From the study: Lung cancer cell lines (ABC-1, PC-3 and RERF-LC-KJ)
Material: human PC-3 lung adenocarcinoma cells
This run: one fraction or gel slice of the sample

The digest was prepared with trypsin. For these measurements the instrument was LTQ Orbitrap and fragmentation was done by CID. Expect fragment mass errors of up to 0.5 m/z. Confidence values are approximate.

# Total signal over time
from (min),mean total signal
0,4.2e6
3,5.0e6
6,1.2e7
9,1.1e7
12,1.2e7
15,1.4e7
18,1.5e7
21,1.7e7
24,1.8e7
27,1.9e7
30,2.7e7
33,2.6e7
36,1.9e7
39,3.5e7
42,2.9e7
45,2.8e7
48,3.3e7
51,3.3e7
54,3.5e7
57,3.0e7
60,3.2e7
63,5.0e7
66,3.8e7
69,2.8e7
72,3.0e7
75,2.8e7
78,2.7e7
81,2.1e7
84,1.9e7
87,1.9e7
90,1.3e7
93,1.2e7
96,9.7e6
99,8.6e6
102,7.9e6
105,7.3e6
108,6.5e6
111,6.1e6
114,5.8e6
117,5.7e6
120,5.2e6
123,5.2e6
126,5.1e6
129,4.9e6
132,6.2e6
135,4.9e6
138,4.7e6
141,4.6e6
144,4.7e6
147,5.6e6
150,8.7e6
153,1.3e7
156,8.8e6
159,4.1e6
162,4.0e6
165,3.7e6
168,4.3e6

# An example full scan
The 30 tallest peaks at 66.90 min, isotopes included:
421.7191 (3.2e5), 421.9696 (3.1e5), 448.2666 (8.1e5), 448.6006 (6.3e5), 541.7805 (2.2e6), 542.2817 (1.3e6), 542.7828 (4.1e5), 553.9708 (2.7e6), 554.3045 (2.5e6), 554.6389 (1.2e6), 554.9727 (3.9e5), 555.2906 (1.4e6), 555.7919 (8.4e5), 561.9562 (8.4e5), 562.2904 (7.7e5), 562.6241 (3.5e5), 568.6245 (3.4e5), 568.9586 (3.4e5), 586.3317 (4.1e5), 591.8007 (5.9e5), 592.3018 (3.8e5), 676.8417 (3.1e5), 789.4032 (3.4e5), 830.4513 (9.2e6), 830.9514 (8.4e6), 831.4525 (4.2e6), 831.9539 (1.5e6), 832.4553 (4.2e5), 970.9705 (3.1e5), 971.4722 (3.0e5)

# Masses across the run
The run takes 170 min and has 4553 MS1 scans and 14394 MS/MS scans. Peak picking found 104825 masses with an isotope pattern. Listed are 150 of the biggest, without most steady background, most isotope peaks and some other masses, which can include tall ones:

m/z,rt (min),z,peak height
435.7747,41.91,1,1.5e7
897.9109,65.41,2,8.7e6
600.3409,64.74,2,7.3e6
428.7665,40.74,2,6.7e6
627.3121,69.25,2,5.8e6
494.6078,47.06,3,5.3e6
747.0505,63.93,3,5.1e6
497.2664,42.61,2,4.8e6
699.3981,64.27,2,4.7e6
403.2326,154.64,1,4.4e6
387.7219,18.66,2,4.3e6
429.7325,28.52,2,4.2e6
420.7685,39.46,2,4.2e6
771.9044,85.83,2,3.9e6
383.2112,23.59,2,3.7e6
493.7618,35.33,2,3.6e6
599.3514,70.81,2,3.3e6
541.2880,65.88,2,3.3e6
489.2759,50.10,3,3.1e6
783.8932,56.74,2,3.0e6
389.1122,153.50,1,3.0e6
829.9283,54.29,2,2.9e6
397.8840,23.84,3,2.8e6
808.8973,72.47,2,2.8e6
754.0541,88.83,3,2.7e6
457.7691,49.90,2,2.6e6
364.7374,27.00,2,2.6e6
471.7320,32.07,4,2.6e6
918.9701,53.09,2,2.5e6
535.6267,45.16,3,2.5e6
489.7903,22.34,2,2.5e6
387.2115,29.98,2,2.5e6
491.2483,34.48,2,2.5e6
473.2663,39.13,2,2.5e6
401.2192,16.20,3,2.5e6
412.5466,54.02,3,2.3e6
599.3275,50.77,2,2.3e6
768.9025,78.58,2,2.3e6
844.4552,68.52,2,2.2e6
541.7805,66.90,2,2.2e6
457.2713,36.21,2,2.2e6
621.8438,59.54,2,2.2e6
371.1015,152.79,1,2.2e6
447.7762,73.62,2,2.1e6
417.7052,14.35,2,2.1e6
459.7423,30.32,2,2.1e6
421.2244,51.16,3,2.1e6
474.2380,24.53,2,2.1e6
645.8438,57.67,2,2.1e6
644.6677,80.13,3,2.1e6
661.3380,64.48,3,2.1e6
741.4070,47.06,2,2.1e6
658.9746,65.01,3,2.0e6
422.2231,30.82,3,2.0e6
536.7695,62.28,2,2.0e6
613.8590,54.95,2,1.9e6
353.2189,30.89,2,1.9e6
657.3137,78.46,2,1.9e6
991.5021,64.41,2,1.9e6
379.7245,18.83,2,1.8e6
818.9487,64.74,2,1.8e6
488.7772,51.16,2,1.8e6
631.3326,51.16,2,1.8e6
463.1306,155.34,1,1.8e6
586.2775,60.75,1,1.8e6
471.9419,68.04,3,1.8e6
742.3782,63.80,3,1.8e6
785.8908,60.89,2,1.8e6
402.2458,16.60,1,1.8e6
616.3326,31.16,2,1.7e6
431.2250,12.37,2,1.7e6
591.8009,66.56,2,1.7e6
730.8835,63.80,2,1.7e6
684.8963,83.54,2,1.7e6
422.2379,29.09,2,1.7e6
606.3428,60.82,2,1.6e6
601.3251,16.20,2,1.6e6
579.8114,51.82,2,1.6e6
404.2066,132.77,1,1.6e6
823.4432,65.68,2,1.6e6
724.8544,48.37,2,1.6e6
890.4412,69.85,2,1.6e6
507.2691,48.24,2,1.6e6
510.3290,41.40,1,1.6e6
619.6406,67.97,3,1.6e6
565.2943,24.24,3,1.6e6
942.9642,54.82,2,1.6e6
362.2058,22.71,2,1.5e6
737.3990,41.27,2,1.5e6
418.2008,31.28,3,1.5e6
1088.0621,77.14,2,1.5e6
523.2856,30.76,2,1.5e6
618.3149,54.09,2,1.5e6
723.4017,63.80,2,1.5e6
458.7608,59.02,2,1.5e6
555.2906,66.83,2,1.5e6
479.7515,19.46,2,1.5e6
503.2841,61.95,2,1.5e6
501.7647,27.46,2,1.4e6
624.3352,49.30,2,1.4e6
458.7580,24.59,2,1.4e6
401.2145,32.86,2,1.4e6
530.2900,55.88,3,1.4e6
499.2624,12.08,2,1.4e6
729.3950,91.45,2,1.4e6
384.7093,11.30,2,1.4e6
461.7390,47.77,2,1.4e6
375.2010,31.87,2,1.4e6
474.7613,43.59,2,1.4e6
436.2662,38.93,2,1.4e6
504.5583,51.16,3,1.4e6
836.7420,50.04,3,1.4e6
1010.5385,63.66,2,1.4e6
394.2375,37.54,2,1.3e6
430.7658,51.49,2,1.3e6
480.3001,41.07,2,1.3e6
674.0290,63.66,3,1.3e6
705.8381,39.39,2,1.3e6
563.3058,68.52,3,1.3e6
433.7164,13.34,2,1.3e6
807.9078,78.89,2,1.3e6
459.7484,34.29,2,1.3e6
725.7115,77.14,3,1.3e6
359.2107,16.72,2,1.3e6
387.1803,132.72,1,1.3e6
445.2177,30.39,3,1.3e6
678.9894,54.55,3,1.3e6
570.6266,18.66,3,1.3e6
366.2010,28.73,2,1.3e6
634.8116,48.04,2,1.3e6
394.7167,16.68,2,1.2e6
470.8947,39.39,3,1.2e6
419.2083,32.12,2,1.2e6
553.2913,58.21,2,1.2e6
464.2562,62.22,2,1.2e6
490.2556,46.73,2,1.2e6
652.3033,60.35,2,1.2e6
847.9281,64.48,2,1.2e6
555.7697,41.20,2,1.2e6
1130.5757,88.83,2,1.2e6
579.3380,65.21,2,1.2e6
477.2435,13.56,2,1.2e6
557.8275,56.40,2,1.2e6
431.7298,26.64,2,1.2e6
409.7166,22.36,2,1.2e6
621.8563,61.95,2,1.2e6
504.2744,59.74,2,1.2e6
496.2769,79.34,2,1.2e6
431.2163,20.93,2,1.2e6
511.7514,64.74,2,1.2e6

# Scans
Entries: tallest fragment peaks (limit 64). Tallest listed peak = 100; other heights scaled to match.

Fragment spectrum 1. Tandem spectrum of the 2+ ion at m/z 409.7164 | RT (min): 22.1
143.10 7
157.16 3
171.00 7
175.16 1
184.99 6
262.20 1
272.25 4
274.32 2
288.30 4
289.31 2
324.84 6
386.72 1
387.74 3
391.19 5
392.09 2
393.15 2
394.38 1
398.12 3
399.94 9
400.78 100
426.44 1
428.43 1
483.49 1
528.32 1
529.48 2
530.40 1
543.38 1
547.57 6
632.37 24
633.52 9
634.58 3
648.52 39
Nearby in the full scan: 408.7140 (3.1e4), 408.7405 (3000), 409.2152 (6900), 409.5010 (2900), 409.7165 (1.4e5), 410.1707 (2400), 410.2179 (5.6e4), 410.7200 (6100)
Rank 1: GITGVEDK
Est. probability: 95%
Could also be: none in contention
Matched peaks: 143.10 a(2)+, 171.00 b(2)+, 272.25 b(3)+, 324.84 y(6)++, 391.19 y(3)+, 392.09 y(3)+ iso1, 400.78 prec-H2O++, 648.52 y(6)+

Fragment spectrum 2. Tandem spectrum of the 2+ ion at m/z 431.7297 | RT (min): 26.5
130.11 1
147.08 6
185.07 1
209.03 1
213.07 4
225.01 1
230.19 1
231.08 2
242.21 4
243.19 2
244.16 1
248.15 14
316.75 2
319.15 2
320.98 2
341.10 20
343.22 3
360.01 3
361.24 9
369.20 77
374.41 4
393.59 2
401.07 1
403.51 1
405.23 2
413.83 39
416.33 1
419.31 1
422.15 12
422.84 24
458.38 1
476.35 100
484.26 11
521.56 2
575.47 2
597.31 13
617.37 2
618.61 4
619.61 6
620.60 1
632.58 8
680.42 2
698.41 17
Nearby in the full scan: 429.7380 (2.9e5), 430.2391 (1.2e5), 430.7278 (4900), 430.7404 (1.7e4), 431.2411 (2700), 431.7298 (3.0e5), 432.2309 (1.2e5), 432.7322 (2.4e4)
Rank 1: ETGVDLTK
Est. probability: 99%
Could also be: none in contention
Matched peaks: 147.08 y(1)+, 213.07 b(2)-H2O+, 248.15 y(2)+, 343.22 y(3)-H2O+, 361.24 y(3)+, 369.20 b(4)-H2O+, 422.84 prec-H2O++, 476.35 y(4)+, 484.26 b(5)-H2O+, 597.31 b(6)-H2O+, 698.41 b(7)-H2O+

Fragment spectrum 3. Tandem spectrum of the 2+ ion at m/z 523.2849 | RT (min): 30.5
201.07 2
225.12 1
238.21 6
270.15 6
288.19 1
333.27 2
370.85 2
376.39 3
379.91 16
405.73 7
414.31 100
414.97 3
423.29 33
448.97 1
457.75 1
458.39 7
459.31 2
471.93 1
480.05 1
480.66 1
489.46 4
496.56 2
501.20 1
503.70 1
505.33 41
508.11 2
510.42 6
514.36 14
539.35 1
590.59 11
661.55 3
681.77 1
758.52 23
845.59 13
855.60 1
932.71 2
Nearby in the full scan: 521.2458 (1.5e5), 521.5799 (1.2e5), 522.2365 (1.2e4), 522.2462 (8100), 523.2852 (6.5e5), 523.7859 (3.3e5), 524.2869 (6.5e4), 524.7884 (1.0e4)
Rank 1: LSSPATLNSR
Est. probability: 99%
Could also be: none in contention
Matched peaks: 270.15 b(3)-H2O+, 370.85 y(7)-H2O++, 376.39 y(3)+, 379.91 y(7)++, 414.31 y(8)-H2O++, 423.29 y(8)++, 489.46 y(4)+, 514.36 prec-H2O++, 590.59 y(5)+, 661.55 y(6)+, 758.52 y(7)+, 845.59 y(8)+

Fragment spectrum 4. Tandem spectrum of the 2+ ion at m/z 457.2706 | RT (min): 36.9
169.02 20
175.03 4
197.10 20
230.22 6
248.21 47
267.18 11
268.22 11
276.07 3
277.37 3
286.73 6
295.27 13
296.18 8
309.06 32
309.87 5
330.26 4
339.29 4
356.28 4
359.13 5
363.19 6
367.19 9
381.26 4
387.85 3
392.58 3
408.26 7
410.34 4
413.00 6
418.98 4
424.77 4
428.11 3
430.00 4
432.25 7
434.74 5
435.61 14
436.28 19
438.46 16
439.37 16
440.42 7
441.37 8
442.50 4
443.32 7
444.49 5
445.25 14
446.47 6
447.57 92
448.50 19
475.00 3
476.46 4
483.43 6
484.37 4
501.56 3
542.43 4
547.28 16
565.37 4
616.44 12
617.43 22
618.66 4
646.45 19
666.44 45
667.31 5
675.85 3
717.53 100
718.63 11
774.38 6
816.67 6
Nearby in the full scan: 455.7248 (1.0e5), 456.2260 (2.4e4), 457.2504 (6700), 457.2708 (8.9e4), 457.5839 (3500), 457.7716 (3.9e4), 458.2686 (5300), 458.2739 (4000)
Rank 1: PVAVALDTK
Est. probability: 99%
Could also be: none in contention
Matched peaks: 169.02 a(2)+, 197.10 b(2)+, 248.21 y(2)+, 268.22 b(3)+, 363.19 y(3)+, 367.19 b(4)+, 438.46 b(5)+, 476.46 y(4)+, 547.28 y(5)+, 646.45 y(6)+, 666.44 b(7)+, 667.31 b(7)+ iso1, 717.53 y(7)+, 718.63 y(7)+ iso1, 816.67 y(8)+

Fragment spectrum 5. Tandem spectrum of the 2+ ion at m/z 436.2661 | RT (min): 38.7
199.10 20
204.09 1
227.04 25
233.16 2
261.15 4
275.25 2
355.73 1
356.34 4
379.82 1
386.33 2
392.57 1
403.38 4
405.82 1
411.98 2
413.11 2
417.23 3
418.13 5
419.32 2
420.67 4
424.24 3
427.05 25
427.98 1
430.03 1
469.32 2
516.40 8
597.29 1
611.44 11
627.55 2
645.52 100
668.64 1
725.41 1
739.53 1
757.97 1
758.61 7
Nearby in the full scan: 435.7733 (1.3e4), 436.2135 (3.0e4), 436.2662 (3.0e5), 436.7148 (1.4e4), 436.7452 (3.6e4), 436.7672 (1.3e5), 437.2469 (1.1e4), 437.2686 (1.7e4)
Rank 1: LIELQAGK
Est. probability: 99%
Could also be: none in contention
Matched peaks: 199.10 a(2)+, 227.04 b(2)+, 275.25 y(3)+, 356.34 b(3)+, 403.38 y(4)+, 427.05 prec-H2O++, 516.40 y(5)+, 645.52 y(6)+, 758.61 y(7)+

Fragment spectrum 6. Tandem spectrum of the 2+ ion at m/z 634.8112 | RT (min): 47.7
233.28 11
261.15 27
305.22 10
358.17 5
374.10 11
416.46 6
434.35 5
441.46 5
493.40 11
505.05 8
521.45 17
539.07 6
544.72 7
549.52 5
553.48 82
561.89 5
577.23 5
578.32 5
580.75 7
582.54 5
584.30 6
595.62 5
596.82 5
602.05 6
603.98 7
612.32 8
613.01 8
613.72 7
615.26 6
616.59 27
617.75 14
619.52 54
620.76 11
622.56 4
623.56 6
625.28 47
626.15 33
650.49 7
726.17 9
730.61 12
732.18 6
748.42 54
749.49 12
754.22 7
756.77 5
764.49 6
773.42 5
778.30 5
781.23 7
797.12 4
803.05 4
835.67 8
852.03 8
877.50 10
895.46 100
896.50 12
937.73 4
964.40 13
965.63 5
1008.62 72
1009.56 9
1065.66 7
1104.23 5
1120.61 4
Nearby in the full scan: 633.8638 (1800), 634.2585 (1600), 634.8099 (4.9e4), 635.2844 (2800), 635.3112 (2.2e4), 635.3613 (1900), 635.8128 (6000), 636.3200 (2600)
Rank 1: YPLFEGQETGK
Est. probability: 99%
Could also be: none in contention
Matched peaks: 233.28 a(2)+, 261.15 b(2)+, 305.22 y(3)+, 374.10 b(3)+, 434.35 y(4)+, 493.40 a(4)+, 505.05 y(9)++, 521.45 b(4)+, 553.48 y(10)++, 619.52 y(6)+, 650.49 b(5)+, 748.42 y(7)+, 749.49 y(7)+ iso1, 877.50 y(8)-H2O+, 895.46 y(8)+, 896.50 y(8)+ iso1, 964.40 b(8)+, 1008.62 y(9)+, 1009.56 y(9)+ iso1, 1065.66 b(9)+

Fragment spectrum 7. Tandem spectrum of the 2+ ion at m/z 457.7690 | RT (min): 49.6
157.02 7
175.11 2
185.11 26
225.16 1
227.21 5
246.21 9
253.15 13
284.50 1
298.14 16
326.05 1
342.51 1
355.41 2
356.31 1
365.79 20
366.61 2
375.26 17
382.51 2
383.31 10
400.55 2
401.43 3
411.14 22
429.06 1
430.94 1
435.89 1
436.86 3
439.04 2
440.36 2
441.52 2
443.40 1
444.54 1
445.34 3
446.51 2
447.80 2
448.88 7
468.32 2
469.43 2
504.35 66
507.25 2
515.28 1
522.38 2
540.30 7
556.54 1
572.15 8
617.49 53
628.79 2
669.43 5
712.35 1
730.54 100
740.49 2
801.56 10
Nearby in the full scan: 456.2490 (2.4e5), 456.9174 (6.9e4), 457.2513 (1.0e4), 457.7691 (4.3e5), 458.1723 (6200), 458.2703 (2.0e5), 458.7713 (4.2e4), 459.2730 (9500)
Rank 1: IALLEEAR
Est. probability: 99%
Could also be: none in contention
Matched peaks: 175.11 y(1)+, 185.11 b(2)+, 246.21 y(2)+, 298.14 b(3)+, 365.79 y(6)++, 375.26 y(3)+, 383.31 a(4)+, 401.43 y(7)++, 411.14 b(4)+, 448.88 prec-H2O++, 504.35 y(4)+, 522.38 b(5)-H2O+, 540.30 b(5)+, 617.49 y(5)+, 669.43 b(6)+, 730.54 y(6)+, 740.49 b(7)+, 801.56 y(7)+

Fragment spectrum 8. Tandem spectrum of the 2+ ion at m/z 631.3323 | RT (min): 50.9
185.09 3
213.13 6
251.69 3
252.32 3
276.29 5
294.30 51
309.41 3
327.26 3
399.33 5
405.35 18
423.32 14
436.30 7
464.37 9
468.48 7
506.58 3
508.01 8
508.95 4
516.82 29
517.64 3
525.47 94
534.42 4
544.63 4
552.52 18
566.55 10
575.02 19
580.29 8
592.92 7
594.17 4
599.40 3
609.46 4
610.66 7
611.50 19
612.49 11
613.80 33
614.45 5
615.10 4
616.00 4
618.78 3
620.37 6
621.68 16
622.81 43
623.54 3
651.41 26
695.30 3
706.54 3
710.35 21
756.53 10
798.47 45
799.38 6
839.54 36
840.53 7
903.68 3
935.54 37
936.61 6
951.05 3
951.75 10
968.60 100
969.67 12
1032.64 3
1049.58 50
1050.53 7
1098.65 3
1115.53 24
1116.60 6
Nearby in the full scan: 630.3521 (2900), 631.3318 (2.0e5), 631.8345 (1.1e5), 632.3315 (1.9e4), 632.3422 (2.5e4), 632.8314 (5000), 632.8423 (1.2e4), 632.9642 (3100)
Rank 1: LVNHFVEEFK
Est. probability: 99%
Could also be: none in contention
Matched peaks: 213.13 b(2)+, 276.29 y(2)-H2O+, 294.30 y(2)+, 309.41 b(3)-H2O+, 327.26 b(3)+, 405.35 y(3)-H2O+, 423.32 y(3)+, 436.30 a(4)+, 464.37 b(4)+, 468.48 y(7)++, 525.47 y(8)++, 534.42 y(4)-H2O+, 552.52 y(4)+, 575.02 y(9)++, 611.50 b(5)+, 622.81 prec-H2O++, 651.41 y(5)+, 710.35 b(6)+, 798.47 y(6)+, 799.38 y(6)+ iso1, 839.54 b(7)+, 840.53 b(7)+ iso1, 935.54 y(7)+, 936.61 y(7)+ iso1, 968.60 b(8)+, 969.67 b(8)+ iso1, 1032.64 y(8)-NH3+, 1049.58 y(8)+, 1050.53 y(8)+ iso1, 1098.65 b(9)-NH3+, 1115.53 b(9)+, 1116.60 b(9)+ iso1

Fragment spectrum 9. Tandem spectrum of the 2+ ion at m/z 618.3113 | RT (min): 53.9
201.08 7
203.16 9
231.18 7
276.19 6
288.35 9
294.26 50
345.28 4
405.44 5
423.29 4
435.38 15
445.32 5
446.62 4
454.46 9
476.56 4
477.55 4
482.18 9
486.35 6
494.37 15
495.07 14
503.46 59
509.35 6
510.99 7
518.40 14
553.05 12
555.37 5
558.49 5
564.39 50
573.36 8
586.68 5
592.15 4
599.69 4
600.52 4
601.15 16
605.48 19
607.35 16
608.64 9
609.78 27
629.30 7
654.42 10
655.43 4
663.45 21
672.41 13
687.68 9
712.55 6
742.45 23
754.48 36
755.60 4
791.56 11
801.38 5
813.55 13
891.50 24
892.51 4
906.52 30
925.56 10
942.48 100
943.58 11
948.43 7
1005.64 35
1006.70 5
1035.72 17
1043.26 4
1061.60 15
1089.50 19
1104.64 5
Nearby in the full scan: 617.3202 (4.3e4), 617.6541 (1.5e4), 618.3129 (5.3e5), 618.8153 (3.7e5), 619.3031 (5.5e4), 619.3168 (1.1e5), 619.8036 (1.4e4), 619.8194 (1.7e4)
Rank 1: MVNHFIAEFK
Est. probability: 90%
Could also be: none in contention
Matched peaks: 203.16 a(2)+, 231.18 b(2)+, 276.19 y(2)-H2O+, 294.26 y(2)+, 345.28 b(3)+, 423.29 y(3)+, 482.18 b(4)+, 494.37 y(4)+, 503.46 y(8)++, 553.05 y(9)++, 607.35 y(5)+, 629.30 b(5)+, 742.45 b(6)+, 754.48 y(6)+, 755.60 y(6)+ iso1, 813.55 b(7)+, 891.50 y(7)+, 892.51 y(7)+ iso1, 925.56 b(8)-NH3+, 942.48 b(8)+, 943.58 b(8)+ iso1, 1005.64 y(8)+, 1006.70 y(8)+ iso1, 1061.60 a(9)+, 1089.50 b(9)+, 1104.64 y(9)+

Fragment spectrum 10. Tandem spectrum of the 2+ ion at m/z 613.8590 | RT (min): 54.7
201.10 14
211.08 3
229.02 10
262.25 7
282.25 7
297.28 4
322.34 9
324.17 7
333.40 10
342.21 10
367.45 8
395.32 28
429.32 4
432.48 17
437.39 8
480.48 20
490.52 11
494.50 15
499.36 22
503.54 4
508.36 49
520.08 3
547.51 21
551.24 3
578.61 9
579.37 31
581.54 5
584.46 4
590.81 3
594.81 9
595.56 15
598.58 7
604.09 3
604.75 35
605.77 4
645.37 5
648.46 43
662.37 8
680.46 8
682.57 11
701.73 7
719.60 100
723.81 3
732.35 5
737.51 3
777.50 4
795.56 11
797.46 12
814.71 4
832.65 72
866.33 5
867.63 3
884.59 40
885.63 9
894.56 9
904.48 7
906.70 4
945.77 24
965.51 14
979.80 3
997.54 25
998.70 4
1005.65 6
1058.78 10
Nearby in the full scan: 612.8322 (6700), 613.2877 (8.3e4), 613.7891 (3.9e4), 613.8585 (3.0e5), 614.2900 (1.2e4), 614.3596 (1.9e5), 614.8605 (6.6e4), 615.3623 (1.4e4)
Rank 1: APILIATDVASR
Est. probability: 99%
Could also be: none in contention
Matched peaks: 262.25 y(2)+, 282.25 b(3)+, 333.40 y(3)+, 367.45 a(4)+, 395.32 b(4)+, 432.48 y(4)+, 480.48 a(5)+, 490.52 b(5)-H2O+, 508.36 b(5)+, 547.51 y(5)+, 578.61 y(11)++, 579.37 b(6)+, 604.75 prec-H2O++, 648.46 y(6)+, 680.46 b(7)+, 719.60 y(7)+, 777.50 b(8)-H2O+, 795.56 b(8)+, 814.71 y(8)-H2O+, 832.65 y(8)+, 894.56 b(9)+, 945.77 y(9)+, 965.51 b(10)+, 1058.78 y(10)+

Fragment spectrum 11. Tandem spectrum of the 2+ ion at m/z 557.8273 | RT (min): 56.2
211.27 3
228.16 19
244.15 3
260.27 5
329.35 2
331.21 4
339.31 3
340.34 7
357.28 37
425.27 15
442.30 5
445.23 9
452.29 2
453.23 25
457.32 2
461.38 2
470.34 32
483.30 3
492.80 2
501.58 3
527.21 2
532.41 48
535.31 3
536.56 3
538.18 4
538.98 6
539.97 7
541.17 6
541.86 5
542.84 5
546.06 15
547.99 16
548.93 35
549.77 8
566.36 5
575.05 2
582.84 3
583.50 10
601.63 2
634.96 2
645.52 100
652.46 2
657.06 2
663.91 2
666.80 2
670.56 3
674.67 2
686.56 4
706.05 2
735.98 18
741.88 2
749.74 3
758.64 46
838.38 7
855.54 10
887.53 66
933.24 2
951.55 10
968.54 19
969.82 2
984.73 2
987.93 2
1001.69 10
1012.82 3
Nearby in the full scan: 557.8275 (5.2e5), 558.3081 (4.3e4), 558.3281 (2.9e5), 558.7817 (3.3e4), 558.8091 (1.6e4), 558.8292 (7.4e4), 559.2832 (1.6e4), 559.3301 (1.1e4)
Rank 1: INEILSNALK
Est. probability: 99%
Could also be: none in contention
Matched peaks: 211.27 b(2)-NH3+, 228.16 b(2)+, 260.27 y(2)+, 329.35 a(3)+, 331.21 y(3)+, 339.31 b(3)-H2O+, 340.34 b(3)-NH3+, 357.28 b(3)+, 442.30 a(4)+, 445.23 y(4)+, 452.29 b(4)-H2O+, 453.23 b(4)-NH3+, 470.34 b(4)+, 501.58 y(9)++, 532.41 y(5)+, 548.93 prec-H2O++, 566.36 b(5)-NH3+, 583.50 b(5)+, 645.52 y(6)+, 652.46 b(6)-H2O+, 670.56 b(6)+, 758.64 y(7)+, 838.38 b(8)-NH3+, 855.54 b(8)+, 887.53 y(8)+, 951.55 b(9)-NH3+, 968.54 b(9)+, 984.73 y(9)-NH3+, 1001.69 y(9)+

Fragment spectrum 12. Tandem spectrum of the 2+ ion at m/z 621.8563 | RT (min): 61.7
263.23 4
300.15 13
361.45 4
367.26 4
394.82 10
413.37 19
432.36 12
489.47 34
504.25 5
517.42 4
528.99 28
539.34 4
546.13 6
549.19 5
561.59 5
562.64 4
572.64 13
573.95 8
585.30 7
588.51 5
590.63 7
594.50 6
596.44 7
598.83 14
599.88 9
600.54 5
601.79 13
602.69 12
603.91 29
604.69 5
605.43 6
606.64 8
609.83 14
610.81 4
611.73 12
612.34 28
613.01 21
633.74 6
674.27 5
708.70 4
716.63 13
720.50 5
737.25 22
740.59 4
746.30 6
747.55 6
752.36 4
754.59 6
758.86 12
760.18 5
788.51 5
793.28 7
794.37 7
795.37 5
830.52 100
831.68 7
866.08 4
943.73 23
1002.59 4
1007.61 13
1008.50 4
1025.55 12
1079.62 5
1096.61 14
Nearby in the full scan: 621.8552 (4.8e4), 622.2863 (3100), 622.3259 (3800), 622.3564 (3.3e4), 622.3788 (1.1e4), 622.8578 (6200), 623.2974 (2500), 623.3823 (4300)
Rank 1: ADLINNLGTIAK
Est. probability: 99%
Could also be: none in contention
Matched peaks: 300.15 b(3)+, 413.37 b(4)+, 432.36 y(4)+, 489.47 y(5)+, 528.99 y(10)++, 613.01 prec-H2O++, 716.63 y(7)+, 754.59 b(7)+, 830.52 y(8)+, 831.68 y(8)+ iso1, 943.73 y(9)+, 1007.61 b(10)-H2O+, 1025.55 b(10)+, 1079.62 b(11)-NH3+, 1096.61 b(11)+

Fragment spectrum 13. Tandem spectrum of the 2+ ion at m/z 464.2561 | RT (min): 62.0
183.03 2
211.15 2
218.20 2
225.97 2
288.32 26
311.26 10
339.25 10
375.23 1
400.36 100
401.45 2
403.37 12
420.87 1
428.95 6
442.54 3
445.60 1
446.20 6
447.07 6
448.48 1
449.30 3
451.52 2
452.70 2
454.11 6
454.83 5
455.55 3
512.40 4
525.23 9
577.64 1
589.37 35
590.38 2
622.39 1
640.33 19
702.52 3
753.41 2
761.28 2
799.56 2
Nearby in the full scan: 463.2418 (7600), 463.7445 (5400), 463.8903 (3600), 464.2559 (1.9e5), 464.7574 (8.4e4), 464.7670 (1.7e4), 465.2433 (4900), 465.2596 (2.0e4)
Rank 1: AGPIWDLR
Est. probability: 99%
Could also be: none in contention
Matched peaks: 225.97 b(3)+, 288.32 y(2)+, 311.26 a(4)+, 339.25 b(4)+, 400.36 y(6)++, 403.37 y(3)+, 428.95 y(7)++, 525.23 b(5)+, 589.37 y(4)+, 590.38 y(4)+ iso1, 640.33 b(6)+, 702.52 y(5)+, 799.56 y(6)+

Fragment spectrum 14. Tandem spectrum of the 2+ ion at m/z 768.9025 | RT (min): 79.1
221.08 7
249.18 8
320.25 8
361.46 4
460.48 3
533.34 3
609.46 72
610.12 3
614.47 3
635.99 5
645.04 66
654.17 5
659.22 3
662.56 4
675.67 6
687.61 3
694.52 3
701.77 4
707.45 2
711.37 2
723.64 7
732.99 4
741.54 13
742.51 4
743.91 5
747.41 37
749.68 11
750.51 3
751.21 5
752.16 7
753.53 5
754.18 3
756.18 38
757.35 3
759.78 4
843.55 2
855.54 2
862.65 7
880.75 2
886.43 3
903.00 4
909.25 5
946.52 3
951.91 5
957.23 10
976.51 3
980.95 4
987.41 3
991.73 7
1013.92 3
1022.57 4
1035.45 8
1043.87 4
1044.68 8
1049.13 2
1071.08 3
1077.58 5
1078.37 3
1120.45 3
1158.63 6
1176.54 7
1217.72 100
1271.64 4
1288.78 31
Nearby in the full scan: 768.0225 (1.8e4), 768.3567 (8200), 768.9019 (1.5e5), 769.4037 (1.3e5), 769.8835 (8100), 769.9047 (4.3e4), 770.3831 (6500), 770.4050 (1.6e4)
Rank 1: TFAPEEISAMVLTK
Est. probability: 99%
Could also be: none in contention
Matched peaks: 249.18 b(2)+, 320.25 b(3)+, 361.46 y(3)+, 460.48 y(4)+, 609.46 y(11)++, 645.04 y(12)++, 662.56 y(6)+, 749.68 y(7)+, 750.51 y(7)+ iso1, 862.65 y(8)+, 946.52 b(9)+, 991.73 y(9)+, 1077.58 b(10)+, 1158.63 b(11)-H2O+, 1217.72 y(11)+, 1288.78 y(12)+

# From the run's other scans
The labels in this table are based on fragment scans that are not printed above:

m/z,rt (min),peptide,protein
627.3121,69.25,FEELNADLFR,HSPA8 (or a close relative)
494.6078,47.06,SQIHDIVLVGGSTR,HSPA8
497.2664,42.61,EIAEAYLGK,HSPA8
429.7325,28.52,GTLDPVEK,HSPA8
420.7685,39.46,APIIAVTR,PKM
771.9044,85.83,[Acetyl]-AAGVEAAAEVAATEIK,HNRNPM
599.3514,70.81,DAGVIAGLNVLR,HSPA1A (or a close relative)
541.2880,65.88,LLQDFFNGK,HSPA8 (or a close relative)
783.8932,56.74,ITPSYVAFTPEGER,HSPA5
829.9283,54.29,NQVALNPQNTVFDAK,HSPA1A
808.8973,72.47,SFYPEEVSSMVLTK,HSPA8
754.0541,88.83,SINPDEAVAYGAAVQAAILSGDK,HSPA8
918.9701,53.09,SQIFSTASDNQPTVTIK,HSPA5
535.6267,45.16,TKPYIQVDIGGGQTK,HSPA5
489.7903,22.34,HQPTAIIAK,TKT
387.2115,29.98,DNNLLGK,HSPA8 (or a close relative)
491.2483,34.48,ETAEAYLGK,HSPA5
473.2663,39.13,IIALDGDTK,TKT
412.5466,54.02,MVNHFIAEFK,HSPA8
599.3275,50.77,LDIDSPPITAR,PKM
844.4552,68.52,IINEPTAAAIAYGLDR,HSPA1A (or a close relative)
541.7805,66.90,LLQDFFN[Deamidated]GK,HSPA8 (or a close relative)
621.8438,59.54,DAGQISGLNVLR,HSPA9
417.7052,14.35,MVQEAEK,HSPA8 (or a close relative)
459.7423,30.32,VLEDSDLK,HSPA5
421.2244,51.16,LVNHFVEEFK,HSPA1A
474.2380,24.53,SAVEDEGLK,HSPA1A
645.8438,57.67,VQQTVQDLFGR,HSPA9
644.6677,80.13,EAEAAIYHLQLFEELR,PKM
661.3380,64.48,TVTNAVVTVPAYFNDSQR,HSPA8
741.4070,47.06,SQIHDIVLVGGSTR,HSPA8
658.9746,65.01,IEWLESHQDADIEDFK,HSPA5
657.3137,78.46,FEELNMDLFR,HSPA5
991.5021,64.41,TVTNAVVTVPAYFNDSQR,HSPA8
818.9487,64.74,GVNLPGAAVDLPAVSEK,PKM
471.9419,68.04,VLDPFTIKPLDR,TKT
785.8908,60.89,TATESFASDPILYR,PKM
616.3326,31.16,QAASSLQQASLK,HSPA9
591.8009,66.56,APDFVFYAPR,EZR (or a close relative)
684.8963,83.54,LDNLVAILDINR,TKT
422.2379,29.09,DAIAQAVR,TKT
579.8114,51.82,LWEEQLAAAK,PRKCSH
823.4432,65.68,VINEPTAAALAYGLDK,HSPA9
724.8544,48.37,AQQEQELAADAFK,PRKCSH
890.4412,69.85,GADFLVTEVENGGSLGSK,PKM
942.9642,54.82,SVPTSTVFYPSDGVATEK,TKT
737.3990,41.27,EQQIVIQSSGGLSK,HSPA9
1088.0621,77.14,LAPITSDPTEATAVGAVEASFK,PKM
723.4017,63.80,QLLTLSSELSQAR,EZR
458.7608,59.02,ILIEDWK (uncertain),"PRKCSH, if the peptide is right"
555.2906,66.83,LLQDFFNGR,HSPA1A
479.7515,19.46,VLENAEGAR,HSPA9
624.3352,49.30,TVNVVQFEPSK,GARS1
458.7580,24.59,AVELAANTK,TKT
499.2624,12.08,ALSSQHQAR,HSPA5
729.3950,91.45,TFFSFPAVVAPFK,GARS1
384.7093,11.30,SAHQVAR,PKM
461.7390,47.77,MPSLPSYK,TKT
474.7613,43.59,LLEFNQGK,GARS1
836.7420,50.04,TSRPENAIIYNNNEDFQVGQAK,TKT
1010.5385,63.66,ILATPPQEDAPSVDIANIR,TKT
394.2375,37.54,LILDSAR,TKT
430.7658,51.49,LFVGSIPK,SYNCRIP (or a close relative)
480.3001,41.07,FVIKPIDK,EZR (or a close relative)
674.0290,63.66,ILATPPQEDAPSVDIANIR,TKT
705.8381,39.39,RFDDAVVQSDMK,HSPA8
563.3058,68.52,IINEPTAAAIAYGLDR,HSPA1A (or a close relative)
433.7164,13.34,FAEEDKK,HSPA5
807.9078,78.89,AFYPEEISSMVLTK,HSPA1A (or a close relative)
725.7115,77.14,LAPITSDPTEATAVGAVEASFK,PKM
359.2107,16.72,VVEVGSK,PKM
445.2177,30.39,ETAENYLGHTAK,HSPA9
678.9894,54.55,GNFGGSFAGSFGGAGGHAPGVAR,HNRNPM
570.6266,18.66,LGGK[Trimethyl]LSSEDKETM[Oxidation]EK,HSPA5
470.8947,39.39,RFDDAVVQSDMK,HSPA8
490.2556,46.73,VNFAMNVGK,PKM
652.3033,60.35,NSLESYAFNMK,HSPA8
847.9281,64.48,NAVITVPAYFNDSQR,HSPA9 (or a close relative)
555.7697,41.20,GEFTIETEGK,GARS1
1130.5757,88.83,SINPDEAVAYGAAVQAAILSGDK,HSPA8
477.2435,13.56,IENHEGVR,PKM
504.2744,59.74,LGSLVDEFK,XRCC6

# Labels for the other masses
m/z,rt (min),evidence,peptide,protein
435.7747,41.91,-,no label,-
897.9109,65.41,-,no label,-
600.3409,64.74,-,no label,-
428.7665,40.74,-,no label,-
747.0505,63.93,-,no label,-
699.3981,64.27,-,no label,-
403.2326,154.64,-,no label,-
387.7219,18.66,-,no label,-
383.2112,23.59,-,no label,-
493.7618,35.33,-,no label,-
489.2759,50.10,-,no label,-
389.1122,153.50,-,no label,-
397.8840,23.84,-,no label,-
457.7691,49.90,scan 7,IALLEEAR,EZR (or a close relative)
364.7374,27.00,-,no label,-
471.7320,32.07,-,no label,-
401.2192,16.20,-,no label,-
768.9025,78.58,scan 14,TFAPEEISAMVLTK,HSPA5
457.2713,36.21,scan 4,PVAVALDTK,PKM
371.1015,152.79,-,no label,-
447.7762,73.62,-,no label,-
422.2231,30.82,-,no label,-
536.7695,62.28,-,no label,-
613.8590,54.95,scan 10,APILIATDVASR,DDX17 (or a close relative)
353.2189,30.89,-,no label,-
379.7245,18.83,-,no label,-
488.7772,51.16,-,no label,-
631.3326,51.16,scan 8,LVNHFVEEFK,HSPA1A
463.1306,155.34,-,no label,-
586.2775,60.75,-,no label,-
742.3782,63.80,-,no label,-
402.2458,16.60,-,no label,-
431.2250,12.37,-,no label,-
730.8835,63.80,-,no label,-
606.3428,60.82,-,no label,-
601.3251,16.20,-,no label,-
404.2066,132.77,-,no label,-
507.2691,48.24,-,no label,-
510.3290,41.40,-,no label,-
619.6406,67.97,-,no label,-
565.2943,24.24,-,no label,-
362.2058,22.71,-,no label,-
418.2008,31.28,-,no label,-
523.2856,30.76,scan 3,LSSPATLNSR,"Trypsin (P00761) of Sus scrofa, a contaminant"
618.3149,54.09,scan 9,MVNHFIAEFK,HSPA8
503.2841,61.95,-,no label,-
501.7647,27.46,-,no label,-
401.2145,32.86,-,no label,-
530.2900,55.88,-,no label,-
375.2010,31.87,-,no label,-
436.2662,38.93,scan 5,LIELQAGK,PRKCSH
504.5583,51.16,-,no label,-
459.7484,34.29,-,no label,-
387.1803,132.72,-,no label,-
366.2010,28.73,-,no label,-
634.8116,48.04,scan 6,YPLFEGQETGK,GARS1
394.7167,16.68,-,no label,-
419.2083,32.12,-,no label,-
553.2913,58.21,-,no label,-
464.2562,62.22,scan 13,AGPIWDLR,SYNCRIP (or a close relative)
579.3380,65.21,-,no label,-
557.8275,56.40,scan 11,INEILSNALK,HNRNPM
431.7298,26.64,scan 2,ETGVDLTK,HSPA9
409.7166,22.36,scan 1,GITGVEDK,TKT
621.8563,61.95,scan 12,ADLINNLGTIAK,HSP90AB1 (or a close relative)
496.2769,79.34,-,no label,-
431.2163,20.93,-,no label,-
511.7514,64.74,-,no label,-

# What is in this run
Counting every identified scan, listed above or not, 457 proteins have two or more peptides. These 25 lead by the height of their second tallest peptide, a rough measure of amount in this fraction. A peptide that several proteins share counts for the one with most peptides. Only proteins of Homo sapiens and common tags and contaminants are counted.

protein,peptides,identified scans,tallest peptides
"Endoplasmic reticulum chaperone BiP (HSPA5, P11021)",38,84,9.2e6 8.8e6 3.7e6
"Heat shock cognate 71 kDa protein (HSPA8, P11142)",30,78,7.5e6 5.8e6 4.8e6
"Pyruvate kinase PKM (PKM, P14618)",37,65,4.2e6 3.0e6 2.3e6
"Heat shock 70 kDa protein 1A (HSPA1A, P0DMV8)",23,50,3.3e6 2.9e6 2.4e6
"Trypsin (P00761, Sus scrofa), a common contaminant",6,17,1.2e7 2.8e6 1.5e6
"Ezrin (EZR, P15311)",28,53,2.8e6 2.6e6 1.7e6
"Transketolase (TKT, P29401)",23,37,2.5e6 2.5e6 1.8e6
"Stress-70 protein, mitochondrial (HSPA9, P38646)",32,64,2.8e6 2.2e6 2.1e6
"Heterogeneous nuclear ribonucleoprotein M (HNRNPM, P52272)",41,84,3.9e6 1.9e6 1.3e6
"Glucosidase 2 subunit beta (PRKCSH, P14314)",16,28,1.6e6 1.6e6 1.5e6
"Glycine--tRNA ligase (GARS1, P41250)",28,43,1.4e6 1.4e6 1.4e6
"Elongation factor 1-alpha 1 (EEF1A1, P68104) (or a close relative)",11,17,1.5e6 1.3e6 1.0e6
"Heat shock protein HSP 90-beta (HSP90AB1, P08238)",21,31,1.4e6 1.2e6 9.2e5
"Heterogeneous nuclear ribonucleoprotein Q (SYNCRIP, O60506)",22,30,1.3e6 1.2e6 8.2e5
"Polyadenylate-binding protein 1 (PABPC1, P11940)",26,43,1.1e6 1.0e6 9.8e5
"Protein disulfide-isomerase A4 (PDIA4, P13667)",28,39,1.1e6 9.8e5 9.6e5
"Trifunctional enzyme subunit alpha, mitochondrial (HADHA, P40939)",28,51,9.7e5 9.4e5 8.9e5
"X-ray repair cross-complementing protein 6 (XRCC6, P12956)",23,36,1.2e6 9.4e5 9.2e5
"60 kDa heat shock protein, mitochondrial (HSPD1, P10809)",21,35,1.0e6 8.7e5 7.6e5
"V-type proton ATPase catalytic subunit A (ATP6V1A, P38606)",26,39,8.6e5 7.8e5 7.8e5
"ATP-dependent RNA helicase DDX3X (DDX3X, O00571)",27,35,8.0e5 7.8e5 6.2e5
"Far upstream element-binding protein 1 (FUBP1, Q96AE4)",20,30,8.1e5 7.8e5 7.7e5
"Keratin, type II cytoskeletal 8 (KRT8, P05787)",25,33,7.9e5 7.3e5 7.2e5
"Tubulin alpha-1B chain (TUBA1B, P68363) (or a close relative)",13,20,6.9e5 6.8e5 6.2e5
"Myristoylated alanine-rich C-kinase substrate (MARCKS, P29966)",12,19,7.6e5 6.7e5 3.6e5